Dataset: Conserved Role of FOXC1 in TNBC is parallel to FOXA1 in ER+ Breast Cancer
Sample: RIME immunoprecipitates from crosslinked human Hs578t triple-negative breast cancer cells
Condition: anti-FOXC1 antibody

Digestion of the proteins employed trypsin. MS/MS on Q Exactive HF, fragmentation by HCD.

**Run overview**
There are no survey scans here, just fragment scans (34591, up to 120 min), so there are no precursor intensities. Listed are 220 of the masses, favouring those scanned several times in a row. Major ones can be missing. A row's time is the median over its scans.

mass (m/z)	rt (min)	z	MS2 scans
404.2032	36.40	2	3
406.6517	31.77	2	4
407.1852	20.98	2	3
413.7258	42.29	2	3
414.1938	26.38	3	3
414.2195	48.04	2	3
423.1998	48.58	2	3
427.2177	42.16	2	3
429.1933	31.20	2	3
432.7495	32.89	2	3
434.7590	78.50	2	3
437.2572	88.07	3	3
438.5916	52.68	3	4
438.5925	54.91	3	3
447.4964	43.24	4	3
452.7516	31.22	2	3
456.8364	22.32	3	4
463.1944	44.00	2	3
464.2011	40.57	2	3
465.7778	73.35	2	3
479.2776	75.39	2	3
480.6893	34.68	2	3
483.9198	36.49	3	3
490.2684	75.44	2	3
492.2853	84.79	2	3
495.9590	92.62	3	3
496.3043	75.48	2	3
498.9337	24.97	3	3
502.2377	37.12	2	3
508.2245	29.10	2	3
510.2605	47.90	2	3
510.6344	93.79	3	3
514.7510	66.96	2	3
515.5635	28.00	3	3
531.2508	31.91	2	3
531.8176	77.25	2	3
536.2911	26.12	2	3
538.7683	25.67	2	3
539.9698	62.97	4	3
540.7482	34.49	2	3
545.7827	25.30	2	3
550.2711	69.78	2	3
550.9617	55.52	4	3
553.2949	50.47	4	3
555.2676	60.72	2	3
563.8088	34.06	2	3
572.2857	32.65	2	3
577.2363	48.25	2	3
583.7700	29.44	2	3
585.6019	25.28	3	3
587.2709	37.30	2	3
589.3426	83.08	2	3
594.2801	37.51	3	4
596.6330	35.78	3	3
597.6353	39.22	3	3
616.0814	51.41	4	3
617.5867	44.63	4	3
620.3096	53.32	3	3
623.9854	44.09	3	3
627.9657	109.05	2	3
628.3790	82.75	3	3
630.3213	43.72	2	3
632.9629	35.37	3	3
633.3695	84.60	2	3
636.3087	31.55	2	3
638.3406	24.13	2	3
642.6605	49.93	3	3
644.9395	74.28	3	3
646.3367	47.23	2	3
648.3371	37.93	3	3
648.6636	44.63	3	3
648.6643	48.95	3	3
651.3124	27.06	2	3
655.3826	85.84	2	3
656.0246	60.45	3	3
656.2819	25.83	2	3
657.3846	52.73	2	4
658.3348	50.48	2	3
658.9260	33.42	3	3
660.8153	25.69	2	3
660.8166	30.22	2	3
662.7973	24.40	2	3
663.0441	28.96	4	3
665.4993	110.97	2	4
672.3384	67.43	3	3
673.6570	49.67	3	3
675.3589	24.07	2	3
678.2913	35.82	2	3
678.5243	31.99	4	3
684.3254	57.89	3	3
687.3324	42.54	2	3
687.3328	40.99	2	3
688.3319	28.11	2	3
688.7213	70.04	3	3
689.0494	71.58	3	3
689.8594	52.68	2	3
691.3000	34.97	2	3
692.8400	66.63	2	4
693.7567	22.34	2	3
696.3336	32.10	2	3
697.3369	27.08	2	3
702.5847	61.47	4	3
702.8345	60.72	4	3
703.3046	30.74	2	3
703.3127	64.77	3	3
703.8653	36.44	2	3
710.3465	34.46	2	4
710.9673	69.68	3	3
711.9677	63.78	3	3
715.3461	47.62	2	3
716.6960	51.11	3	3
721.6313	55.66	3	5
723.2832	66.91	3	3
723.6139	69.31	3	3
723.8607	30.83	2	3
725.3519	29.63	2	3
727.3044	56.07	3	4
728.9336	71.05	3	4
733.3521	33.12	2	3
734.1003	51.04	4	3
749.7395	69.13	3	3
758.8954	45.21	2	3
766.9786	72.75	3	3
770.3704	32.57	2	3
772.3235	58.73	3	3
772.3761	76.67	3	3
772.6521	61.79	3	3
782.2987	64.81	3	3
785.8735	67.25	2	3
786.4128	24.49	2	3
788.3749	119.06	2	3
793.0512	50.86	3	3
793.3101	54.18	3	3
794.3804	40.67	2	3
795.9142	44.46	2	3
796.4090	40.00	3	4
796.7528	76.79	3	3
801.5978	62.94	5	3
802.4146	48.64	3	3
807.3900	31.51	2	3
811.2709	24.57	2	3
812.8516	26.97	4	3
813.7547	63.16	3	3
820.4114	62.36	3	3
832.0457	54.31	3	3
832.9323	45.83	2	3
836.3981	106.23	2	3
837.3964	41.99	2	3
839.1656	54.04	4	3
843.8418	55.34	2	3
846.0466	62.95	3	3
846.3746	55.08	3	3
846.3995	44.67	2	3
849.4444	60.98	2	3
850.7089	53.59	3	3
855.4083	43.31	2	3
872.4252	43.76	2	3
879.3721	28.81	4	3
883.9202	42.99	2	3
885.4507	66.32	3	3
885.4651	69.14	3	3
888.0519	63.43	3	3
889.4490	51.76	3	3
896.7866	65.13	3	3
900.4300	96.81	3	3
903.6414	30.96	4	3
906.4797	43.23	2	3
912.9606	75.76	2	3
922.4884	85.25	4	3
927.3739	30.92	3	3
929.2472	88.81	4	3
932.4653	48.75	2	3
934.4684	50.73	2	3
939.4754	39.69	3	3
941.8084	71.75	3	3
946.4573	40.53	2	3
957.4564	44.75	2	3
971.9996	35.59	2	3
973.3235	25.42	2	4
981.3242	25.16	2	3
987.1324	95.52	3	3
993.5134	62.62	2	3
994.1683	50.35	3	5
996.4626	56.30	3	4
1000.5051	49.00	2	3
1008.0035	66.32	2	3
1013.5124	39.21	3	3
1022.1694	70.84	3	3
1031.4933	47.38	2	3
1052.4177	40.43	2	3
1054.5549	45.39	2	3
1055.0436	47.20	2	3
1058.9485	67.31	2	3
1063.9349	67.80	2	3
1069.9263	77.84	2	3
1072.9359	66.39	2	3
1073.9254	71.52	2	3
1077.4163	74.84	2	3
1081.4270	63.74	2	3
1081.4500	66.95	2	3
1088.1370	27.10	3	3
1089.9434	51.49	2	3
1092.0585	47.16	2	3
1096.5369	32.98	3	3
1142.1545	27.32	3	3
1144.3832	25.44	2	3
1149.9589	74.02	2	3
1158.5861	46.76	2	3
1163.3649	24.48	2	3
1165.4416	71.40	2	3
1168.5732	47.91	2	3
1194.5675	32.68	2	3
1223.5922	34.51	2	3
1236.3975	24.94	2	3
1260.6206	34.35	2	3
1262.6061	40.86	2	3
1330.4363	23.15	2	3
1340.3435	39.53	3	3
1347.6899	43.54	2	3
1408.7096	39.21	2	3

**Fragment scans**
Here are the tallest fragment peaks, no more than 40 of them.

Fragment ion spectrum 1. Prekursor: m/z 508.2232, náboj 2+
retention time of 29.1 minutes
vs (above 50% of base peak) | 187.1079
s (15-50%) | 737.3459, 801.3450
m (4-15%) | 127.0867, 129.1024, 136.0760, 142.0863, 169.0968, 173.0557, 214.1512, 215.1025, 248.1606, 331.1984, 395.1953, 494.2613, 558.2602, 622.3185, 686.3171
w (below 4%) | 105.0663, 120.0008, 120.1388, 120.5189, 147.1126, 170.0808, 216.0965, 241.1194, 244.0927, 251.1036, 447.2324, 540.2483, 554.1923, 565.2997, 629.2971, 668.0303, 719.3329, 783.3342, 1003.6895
Top candidate: DVDGAYM[Oxidation]TK
Match confidence: 0.99
Assigned peaks:
147.1126,y1
248.1606,y2
395.1953,y3
558.2602,y4
629.2971,y5
686.3171,y6
801.3450,y7
215.1025,b2
129.1024,y1-H2O
331.1984,y3-CH4SO
494.2613,y4-CH4SO
540.2483,y4-H2O
565.2997,y5-CH4SO
622.3185,y6-CH4SO
737.3459,y7-CH4SO
783.3342,y7-H2O
187.1079,a2
173.0557,int(DG)
244.0927,int(DGA)
136.0760,immonium Y

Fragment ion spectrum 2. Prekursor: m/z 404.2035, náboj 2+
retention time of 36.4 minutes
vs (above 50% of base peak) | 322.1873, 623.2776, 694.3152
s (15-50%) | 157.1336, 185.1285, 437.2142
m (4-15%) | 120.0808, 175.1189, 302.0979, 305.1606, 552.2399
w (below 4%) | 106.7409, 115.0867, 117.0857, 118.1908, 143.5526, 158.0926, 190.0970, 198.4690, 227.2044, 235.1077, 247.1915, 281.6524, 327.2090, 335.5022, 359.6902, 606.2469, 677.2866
Top candidate: LAADDFR
Match confidence: 0.99
Assigned peaks:
175.1189,y1
322.1873,y2
437.2142,y3
552.2399,y4
623.2776,y5
694.3152,y6
185.1285,b2
158.0926,y1-NH3
305.1606,y2-NH3
606.2469,y5-NH3
677.2866,y6-NH3
157.1336,a2
302.0979,int(ADD)
120.0808,immonium F

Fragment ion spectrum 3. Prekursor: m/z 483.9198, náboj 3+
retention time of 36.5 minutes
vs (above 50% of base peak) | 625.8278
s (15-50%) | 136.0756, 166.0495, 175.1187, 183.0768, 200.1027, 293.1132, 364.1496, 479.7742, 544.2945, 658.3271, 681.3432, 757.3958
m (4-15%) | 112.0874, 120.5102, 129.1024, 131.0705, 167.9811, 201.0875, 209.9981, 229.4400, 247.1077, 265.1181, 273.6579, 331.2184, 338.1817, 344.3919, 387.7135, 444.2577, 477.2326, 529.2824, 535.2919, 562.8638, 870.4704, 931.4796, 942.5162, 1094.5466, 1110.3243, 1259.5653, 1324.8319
Top candidate: AQYEALVETNRR
Match confidence: 0.99
Assigned peaks:
175.1187,y1
331.2184,y2
273.6579,y4++
338.1817,y5++
387.7135,y6++
444.2577,y7++
479.7742,y8++
544.2945,y9++
625.8278,y10++
200.1027,b2
529.2824,y4-NH3
870.4704,y7-NH3
535.2919,y9-H2O++
681.3432,y11-NH3++
183.0768,b2-NH3
201.0875,int(EA)
265.1181,int(YE-CO)
293.1132,int(YE)
364.1496,int(YEA)
477.2326,int(YEAL)
112.0874,immonium R-NH3
136.0756,immonium Y

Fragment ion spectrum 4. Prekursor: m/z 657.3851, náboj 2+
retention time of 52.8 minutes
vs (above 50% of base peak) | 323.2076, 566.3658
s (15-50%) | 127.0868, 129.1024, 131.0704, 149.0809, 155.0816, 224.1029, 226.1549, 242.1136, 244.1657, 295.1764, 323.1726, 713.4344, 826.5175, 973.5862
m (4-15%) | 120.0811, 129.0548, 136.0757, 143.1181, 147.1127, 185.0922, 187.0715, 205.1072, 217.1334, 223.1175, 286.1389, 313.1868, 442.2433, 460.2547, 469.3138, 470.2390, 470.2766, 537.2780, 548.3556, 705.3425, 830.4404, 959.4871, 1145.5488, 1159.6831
Top candidate: GPSVFLFPPKPK
Match confidence: 0.98
Assigned peaks:
147.1127,y1
244.1657,y2
469.3138,y4
566.3658,y5
713.4344,y6
826.5175,y7
973.5862,y8
1159.6831,y10
155.0816,b2
242.1136,b3
129.1024,y1-H2O
226.1549,y2-H2O
224.1029,b3-H2O
323.1726,b4-H2O
470.2390,b5-H2O
127.0868,a2
185.0922,int(PS)
323.2076,int(PPK)
470.2766,int(FPPK)
120.0811,immonium F

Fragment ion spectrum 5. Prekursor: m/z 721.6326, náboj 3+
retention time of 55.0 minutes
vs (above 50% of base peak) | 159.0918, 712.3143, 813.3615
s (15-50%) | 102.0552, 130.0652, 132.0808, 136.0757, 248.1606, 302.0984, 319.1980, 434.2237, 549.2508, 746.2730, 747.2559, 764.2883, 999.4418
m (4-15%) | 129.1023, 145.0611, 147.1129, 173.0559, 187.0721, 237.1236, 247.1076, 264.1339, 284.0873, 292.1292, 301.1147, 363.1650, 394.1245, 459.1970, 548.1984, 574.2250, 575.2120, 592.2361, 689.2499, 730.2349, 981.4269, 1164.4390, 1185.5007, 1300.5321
Top candidate: QYANDN[Deamidated]GVDGEWTYDDATK
Match confidence: 0.90
Assigned peaks:
147.1129,y1
248.1606,y2
319.1980,y3
434.2237,y4
549.2508,y5
712.3143,y6
813.3615,y7
999.4418,y8
1185.5007,y10
1300.5321,y11
292.1292,b2
363.1650,b3
592.2361,b5
764.2883,b7
1164.4390,b11
129.1023,y1-H2O
981.4269,y8-H2O
459.1970,b4-H2O
574.2250,b5-H2O
575.2120,b5-NH3
689.2499,b6-H2O
746.2730,b7-H2O
747.2559,b7-NH3
264.1339,a2
145.0611,int(N[Deamidated]G-CO)
173.0559,int(N[Deamidated]G)
187.0721,int(GE)
284.0873,int(DGE-H2O)
301.1147,int(AND)
302.0984,int(DGE)
394.1245,int(YDD)
102.0552,immonium E
136.0757,immonium Y
159.0918,immonium W

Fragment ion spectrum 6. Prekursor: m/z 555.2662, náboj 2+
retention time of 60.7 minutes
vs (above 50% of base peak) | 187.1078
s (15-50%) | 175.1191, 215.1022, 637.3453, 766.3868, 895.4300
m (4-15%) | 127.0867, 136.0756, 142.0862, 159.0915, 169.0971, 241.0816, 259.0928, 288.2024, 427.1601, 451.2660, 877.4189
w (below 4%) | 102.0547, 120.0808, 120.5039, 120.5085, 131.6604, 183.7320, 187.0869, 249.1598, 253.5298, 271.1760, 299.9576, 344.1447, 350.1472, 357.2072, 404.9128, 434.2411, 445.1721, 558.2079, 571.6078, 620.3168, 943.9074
Top candidate: DVEEWYIR
Match confidence: 0.99
Assigned peaks:
175.1191,y1
288.2024,y2
451.2660,y3
637.3453,y4
766.3868,y5
895.4300,y6
215.1022,b2
344.1447,b3
271.1760,y2-NH3
434.2411,y3-NH3
620.3168,y4-NH3
877.4189,y6-H2O
187.1078,a2
241.0816,int(EE-H2O)
259.0928,int(EE)
350.1472,int(WY)
427.1601,int(EEW-H2O)
445.1721,int(EEW)
102.0547,immonium E
136.0756,immonium Y
159.0915,immonium W

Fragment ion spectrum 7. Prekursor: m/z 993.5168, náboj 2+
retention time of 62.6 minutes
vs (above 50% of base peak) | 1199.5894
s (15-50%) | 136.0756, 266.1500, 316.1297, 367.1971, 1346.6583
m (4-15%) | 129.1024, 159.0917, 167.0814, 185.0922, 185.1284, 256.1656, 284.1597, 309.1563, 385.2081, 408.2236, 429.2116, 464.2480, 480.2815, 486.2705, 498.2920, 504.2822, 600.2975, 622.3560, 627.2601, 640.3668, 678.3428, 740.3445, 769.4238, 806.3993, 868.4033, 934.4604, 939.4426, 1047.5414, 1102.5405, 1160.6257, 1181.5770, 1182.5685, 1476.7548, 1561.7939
Top candidate: AAPSVTLFPPSSEELQANK
Match confidence: 0.60
Assigned peaks:
1102.5405,y10
1199.5894,y11
600.2975,y11++
1346.6583,y12
640.3668,b7
129.1024,y1-H2O
1181.5770,y11-H2O
1182.5685,y11-NH3
309.1563,b4-H2O
408.2236,b5-H2O
622.3560,b7-H2O
769.4238,b8-H2O
167.0814,int(PS-H2O)
185.0922,int(PS)
266.1500,int(PSV-H2O)
284.1597,int(PSV)
385.2081,int(PSVT)
429.2116,int(FPPS)
498.2920,int(PSVTL)
627.2601,int(PPSSEE)

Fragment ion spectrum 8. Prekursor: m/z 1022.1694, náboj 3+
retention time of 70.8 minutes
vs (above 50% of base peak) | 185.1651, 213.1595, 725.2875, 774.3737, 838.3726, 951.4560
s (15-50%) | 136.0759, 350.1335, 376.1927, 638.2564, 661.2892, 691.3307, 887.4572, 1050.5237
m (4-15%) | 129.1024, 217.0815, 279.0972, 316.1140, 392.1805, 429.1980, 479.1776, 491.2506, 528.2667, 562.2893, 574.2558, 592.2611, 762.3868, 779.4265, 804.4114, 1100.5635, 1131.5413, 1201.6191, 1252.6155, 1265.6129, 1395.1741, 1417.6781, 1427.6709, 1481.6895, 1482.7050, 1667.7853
Top candidate: VLYDAEISQIHQSVTDTNVILSM[Oxidation]DNSR
Match confidence: 0.99
Assigned peaks:
376.1927,y3
638.2564,y5
725.2875,y6
838.3726,y7
951.4560,y8
1050.5237,y9
1265.6129,y11
1481.6895,y13
1667.7853,y15
213.1595,b2
491.2506,b4
562.2893,b5
691.3307,b6
804.4114,b7
574.2558,y5-CH4SO
661.2892,y6-CH4SO
774.3737,y7-CH4SO
887.4572,y8-CH4SO
1100.5635,y10-CH4SO
1201.6191,y11-CH4SO
1417.6781,y25-H2O++
1252.6155,b11-NH3
185.1651,a2
217.0815,int(TD)
279.0972,int(YD)
316.1140,int(DAE)
350.1335,int(YDA)
392.1805,int(LYD)
429.1980,int(DAEI)
479.1776,int(YDAE)
136.0759,immonium Y
1482.7050,y13 isotope

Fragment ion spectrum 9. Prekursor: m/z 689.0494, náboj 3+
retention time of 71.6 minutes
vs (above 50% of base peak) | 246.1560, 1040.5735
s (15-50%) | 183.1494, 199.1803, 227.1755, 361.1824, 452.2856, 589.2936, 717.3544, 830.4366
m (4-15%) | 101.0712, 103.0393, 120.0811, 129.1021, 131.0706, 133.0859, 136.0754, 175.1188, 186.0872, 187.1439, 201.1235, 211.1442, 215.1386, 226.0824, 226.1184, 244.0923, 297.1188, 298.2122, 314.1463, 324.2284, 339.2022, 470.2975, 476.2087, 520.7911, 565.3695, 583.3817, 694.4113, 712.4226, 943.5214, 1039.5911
Top candidate: IIAATIENAQPILQIDN[Deamidated]AR
Match confidence: 0.99
Assigned peaks:
175.1188,y1
246.1560,y2
361.1824,y3
476.2087,y4
589.2936,y5
717.3544,y6
830.4366,y7
943.5214,y8
1040.5735,y9
520.7911,y9++
227.1755,b2
298.2122,b3
470.2975,b5
583.3817,b6
712.4226,b7
452.2856,b5-H2O
565.3695,b6-H2O
694.4113,b7-H2O
199.1803,a2
183.1494,int(PI-CO)
186.0872,int(NA)
187.1439,int(TI-CO)
211.1442,int(PI)
215.1386,int(TI)
226.0824,int(EN-H2O)
226.1184,int(QP)
244.0923,int(EN)
314.1463,int(NAQ)
324.2284,int(PIL)
339.2022,int(QPI)
101.0712,immonium Q

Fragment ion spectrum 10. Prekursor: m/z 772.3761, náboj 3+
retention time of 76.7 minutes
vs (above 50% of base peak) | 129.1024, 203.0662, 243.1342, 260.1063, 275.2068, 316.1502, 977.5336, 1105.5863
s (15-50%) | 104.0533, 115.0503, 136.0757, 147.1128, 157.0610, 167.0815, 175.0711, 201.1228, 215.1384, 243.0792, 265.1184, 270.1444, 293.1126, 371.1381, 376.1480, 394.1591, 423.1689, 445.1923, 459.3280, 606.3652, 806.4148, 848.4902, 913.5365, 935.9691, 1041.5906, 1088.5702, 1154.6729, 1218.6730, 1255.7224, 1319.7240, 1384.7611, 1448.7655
Top candidate: SDLEMQYETLQEELM[Oxidation]ALKK
Match confidence: 0.99
Assigned peaks:
147.1128,y1
275.2068,y2
459.3280,y4
606.3652,y5
848.4902,y7
977.5336,y8
1105.5863,y9
1218.6730,y10
1319.7240,y11
1448.7655,y12
806.4148,y13++
935.9691,y15++
203.0662,b2
316.1502,b3
445.1923,b4
129.1024,y1-H2O
913.5365,y8-CH4SO
1041.5906,y9-CH4SO
1088.5702,y9-NH3
1154.6729,y10-CH4SO
1255.7224,y11-CH4SO
1384.7611,y12-CH4SO
175.0711,a2
215.1384,int(TL)
243.1342,int(LE)
260.1063,int(MQ)
265.1184,int(YE-CO)
293.1126,int(YE)
376.1480,int(YET-H2O)
394.1591,int(YET)
423.1689,int(MQY)
104.0533,immonium M
136.0757,immonium Y

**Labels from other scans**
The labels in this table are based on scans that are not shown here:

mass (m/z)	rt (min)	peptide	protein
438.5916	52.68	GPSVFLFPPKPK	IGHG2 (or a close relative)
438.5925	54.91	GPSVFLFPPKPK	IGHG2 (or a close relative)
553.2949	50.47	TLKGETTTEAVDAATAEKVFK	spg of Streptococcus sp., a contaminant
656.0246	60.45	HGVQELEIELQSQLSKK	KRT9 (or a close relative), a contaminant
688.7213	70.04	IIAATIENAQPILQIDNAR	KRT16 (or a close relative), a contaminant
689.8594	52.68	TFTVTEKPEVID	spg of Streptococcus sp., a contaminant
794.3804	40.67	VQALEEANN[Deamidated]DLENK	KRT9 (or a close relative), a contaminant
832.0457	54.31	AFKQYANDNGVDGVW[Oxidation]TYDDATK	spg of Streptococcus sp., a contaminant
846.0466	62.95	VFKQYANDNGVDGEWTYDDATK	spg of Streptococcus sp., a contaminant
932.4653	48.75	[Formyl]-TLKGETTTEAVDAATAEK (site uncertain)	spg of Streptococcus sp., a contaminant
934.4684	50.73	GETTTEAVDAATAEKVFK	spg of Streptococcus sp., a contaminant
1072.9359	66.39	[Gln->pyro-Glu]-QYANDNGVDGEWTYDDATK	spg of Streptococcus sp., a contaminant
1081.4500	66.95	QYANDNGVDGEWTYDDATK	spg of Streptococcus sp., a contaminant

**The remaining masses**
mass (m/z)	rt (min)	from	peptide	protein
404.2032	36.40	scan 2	LAADDFR	KRT10 (or a close relative), a contaminant
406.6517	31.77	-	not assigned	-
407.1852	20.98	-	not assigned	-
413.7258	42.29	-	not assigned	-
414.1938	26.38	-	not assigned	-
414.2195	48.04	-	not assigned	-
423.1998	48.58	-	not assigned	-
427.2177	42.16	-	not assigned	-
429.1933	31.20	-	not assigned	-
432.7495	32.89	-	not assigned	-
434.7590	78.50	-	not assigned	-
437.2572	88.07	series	probably a PEG-type polymer or detergent, in a series 44.026 Da apart in neutral mass	-
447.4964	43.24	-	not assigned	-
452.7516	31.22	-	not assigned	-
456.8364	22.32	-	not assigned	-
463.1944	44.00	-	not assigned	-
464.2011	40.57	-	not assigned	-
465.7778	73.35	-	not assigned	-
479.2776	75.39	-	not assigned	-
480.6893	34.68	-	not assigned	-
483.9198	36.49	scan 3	AQYEALVETNRR	-
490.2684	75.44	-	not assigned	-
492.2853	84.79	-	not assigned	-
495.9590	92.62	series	probably a PEG-type polymer or detergent, in a series 44.026 Da apart in neutral mass	-
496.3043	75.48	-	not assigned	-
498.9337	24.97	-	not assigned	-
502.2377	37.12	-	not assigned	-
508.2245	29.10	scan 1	DVDGAYM[Oxidation]TK	KRT1 (or a close relative), a contaminant
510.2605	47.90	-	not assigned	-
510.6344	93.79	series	probably a PEG-type polymer or detergent, in a series 44.026 Da apart in neutral mass	-
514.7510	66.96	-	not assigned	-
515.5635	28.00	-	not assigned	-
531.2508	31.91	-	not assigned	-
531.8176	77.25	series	probably a PEG-type polymer or detergent, in a series 44.026 Da apart in neutral mass	-
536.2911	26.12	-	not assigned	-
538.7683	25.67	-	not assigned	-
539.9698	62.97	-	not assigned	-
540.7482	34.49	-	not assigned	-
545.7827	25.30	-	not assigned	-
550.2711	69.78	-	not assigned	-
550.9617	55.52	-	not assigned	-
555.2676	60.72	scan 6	DVEEWYIR	-
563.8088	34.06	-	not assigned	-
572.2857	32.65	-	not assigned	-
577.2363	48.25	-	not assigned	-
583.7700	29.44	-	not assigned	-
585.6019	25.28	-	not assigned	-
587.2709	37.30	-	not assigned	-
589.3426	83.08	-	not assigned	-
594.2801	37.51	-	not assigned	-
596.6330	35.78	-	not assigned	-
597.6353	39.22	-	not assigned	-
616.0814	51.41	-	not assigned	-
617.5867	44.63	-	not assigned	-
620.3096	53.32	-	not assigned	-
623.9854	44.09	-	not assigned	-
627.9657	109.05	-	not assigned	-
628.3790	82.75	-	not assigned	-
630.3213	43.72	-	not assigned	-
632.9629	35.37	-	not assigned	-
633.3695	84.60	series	probably a PEG-type polymer or detergent, in a series 44.026 Da apart in neutral mass	-
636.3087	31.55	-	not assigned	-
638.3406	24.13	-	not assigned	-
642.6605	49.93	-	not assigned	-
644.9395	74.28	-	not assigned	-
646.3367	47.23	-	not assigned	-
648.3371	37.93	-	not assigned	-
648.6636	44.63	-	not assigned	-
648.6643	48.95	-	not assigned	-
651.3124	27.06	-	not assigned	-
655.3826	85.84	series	probably a PEG-type polymer or detergent, in a series 44.026 Da apart in neutral mass	-
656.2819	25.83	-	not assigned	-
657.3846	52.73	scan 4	GPSVFLFPPKPK	IGHG2 (or a close relative)
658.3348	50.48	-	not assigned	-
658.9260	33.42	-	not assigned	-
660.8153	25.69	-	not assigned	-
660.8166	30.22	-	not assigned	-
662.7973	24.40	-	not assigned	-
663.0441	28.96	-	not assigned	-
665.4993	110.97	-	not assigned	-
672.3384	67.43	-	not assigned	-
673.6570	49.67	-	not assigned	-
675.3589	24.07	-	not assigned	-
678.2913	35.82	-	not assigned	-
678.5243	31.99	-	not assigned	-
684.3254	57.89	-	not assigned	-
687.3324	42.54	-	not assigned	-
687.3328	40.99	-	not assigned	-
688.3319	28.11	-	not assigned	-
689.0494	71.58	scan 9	IIAATIENAQPILQIDN[Deamidated]AR	KRT16 (or a close relative), a contaminant
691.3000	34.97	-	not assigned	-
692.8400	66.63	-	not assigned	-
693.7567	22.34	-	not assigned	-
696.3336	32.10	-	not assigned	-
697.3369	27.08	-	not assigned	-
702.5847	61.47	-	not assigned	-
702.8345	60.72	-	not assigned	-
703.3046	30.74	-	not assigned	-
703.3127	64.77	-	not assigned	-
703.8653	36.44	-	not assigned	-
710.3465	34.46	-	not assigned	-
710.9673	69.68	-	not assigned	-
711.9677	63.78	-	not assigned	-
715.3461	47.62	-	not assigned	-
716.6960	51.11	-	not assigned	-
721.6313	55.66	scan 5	QYANDN[Deamidated]GVDGEWTYDDATK	spg of Streptococcus sp., a contaminant
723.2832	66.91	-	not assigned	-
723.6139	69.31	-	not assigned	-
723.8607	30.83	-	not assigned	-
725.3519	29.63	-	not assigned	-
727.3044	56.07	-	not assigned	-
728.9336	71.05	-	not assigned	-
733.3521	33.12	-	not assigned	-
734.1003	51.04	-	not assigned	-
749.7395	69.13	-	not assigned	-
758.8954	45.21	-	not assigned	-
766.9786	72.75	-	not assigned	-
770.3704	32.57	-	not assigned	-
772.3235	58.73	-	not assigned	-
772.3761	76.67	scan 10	SDLEMQYETLQEELM[Oxidation]ALKK	KRT9 (or a close relative), a contaminant
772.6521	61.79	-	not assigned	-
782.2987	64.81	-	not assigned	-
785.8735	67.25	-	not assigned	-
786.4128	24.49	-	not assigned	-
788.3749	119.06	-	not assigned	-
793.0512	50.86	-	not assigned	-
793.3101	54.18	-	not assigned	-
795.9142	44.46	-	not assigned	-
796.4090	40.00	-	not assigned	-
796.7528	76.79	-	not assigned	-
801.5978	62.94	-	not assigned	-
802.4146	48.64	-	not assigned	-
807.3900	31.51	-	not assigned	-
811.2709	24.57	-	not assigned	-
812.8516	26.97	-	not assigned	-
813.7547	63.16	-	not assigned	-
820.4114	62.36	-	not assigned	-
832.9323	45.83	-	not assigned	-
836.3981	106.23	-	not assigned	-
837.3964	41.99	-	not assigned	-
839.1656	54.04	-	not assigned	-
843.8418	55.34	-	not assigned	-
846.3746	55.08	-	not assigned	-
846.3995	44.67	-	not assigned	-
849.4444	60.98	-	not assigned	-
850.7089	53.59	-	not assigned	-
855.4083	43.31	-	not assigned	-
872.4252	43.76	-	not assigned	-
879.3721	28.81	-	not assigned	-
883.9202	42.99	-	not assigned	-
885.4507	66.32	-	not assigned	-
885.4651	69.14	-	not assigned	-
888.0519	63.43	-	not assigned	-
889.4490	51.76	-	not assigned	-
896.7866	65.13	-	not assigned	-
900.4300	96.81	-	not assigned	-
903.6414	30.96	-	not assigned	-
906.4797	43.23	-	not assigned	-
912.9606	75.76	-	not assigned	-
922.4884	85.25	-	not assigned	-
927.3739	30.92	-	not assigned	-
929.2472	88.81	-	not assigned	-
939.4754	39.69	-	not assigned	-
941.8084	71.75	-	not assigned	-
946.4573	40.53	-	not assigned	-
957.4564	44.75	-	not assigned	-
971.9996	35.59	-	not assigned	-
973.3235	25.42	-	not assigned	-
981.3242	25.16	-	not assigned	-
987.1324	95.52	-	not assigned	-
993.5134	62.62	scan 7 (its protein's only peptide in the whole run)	AAPSVTLFPPSSEELQANK (uncertain)	IGLC2 (or a close relative), if the peptide is right (rests on one peptide)
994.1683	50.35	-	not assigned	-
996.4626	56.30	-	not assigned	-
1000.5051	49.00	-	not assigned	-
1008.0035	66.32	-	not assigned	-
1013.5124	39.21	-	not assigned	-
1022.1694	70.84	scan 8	VLYDAEISQIHQSVTDTNVILSM[Oxidation]DNSR	KRT2 (or a close relative), a contaminant
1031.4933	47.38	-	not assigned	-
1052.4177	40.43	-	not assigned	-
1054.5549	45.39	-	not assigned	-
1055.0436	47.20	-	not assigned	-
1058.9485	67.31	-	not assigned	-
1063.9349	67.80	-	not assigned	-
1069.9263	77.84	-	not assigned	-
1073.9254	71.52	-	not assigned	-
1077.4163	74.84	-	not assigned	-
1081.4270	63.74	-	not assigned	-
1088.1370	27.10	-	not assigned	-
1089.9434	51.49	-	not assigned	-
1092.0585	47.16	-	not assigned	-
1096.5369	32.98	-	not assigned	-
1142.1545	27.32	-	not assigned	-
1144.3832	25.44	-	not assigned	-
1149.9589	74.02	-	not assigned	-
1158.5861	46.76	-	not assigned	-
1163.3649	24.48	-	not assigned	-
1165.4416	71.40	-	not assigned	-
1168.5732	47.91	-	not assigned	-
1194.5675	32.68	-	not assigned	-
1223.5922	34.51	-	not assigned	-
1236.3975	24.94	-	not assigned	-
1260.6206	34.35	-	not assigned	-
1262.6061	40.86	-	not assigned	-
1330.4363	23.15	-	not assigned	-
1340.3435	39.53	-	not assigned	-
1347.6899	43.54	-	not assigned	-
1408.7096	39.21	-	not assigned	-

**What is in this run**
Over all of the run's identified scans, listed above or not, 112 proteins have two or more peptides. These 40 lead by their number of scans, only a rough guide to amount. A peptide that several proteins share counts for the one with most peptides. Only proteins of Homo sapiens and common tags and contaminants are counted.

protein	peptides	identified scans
Immunoglobulin G-binding protein G (spg, P06654, Streptococcus sp.), a common contaminant	61	534
Keratin, type II cytoskeletal 1 (KRT1, P04264), a common contaminant	59	206
Keratin, type I cytoskeletal 9 (KRT9, P35527), a common contaminant	43	186
Albumin (ALB, P02769, Bos taurus), a common contaminant	27	171
Keratin, type I cytoskeletal 10 (KRT10, P13645), a common contaminant	31	107
Keratin, type II cytoskeletal 2 epidermal (KRT2, P35908), a common contaminant	30	76
Keratin, type I cytoskeletal 14 (KRT14, P02533), a common contaminant	24	46
Desmoplakin (DSP, P15924)	29	35
Keratin, type II cytoskeletal 5 (KRT5, P13647), a common contaminant	16	35
Keratin, type I cytoskeletal 16 (KRT16, P08779), a common contaminant	16	32
Vimentin (VIM, P08670)	19	27
Keratin, type II cytoskeletal 6A (KRT6A, P02538), a common contaminant	15	23
Actin, cytoplasmic 2 (ACTG1, P63261) (or a close relative)	10	19
Forkhead box protein C1 (FOXC1, Q12948)	9	19
Trypsin (P00761, Sus scrofa), a common contaminant	7	19
Immunoglobulin heavy constant gamma 2 (IGHG2, P01859)	4	18
Alpha-2-macroglobulin (A2M, Q7SIH1, Bos taurus), a common contaminant	12	16
Prelamin-A/C (LMNA, P02545)	13	13
Desmoglein-1 (DSG1, Q02413), a common contaminant	11	12
Transthyretin (TTR, O46375, Bos taurus), a common contaminant	8	12
Keratin, type II cytoskeletal 78 (KRT78, Q8N1N4), a common contaminant	11	11
Junction plakoglobin (JUP, P14923)	10	11
Keratin, type I cytoskeletal 17 (KRT17, Q04695), a common contaminant	9	11
Heterogeneous nuclear ribonucleoproteins A2/B1 (HNRNPA2B1, P22626)	9	11
Complement C3 (C3, Q2UVX4, Bos taurus), a common contaminant	9	10
Ceruloplasmin (CP, P00450)	5	10
Histone H4 (H4C1, P62805)	5	9
Heterogeneous nuclear ribonucleoprotein A1 (HNRNPA1, P09651)	8	8
Immunoglobulin kappa constant (IGKC, P01834) (or a close relative)	2	8
Heterogeneous nuclear ribonucleoprotein A3 (HNRNPA3, P51991)	7	7
Keratin, type II cuticular Hb3 (KRT83, P78385) (or a close relative), a common contaminant	5	7
Heterogeneous nuclear ribonucleoprotein K (HNRNPK, P61978)	5	7
Matrin-3 (MATR3, P43243)	5	7
Annexin A2 (ANXA2, P07355)	6	6
Heat shock cognate 71 kDa protein (HSPA8, P11142) (or a close relative)	5	6
Small ribosomal subunit protein eS8 (RPS8, P62241)	5	6
Keratin, type I cuticular Ha3-II (KRT33B, Q14525), a common contaminant	2	6
Large ribosomal subunit protein eL6 (RPL6, Q02878)	5	5
E3 ubiquitin-protein ligase Itchy homolog (ITCH, Q96J02)	5	5
Desmocollin-1 (DSC1, Q08554), a common contaminant	4	5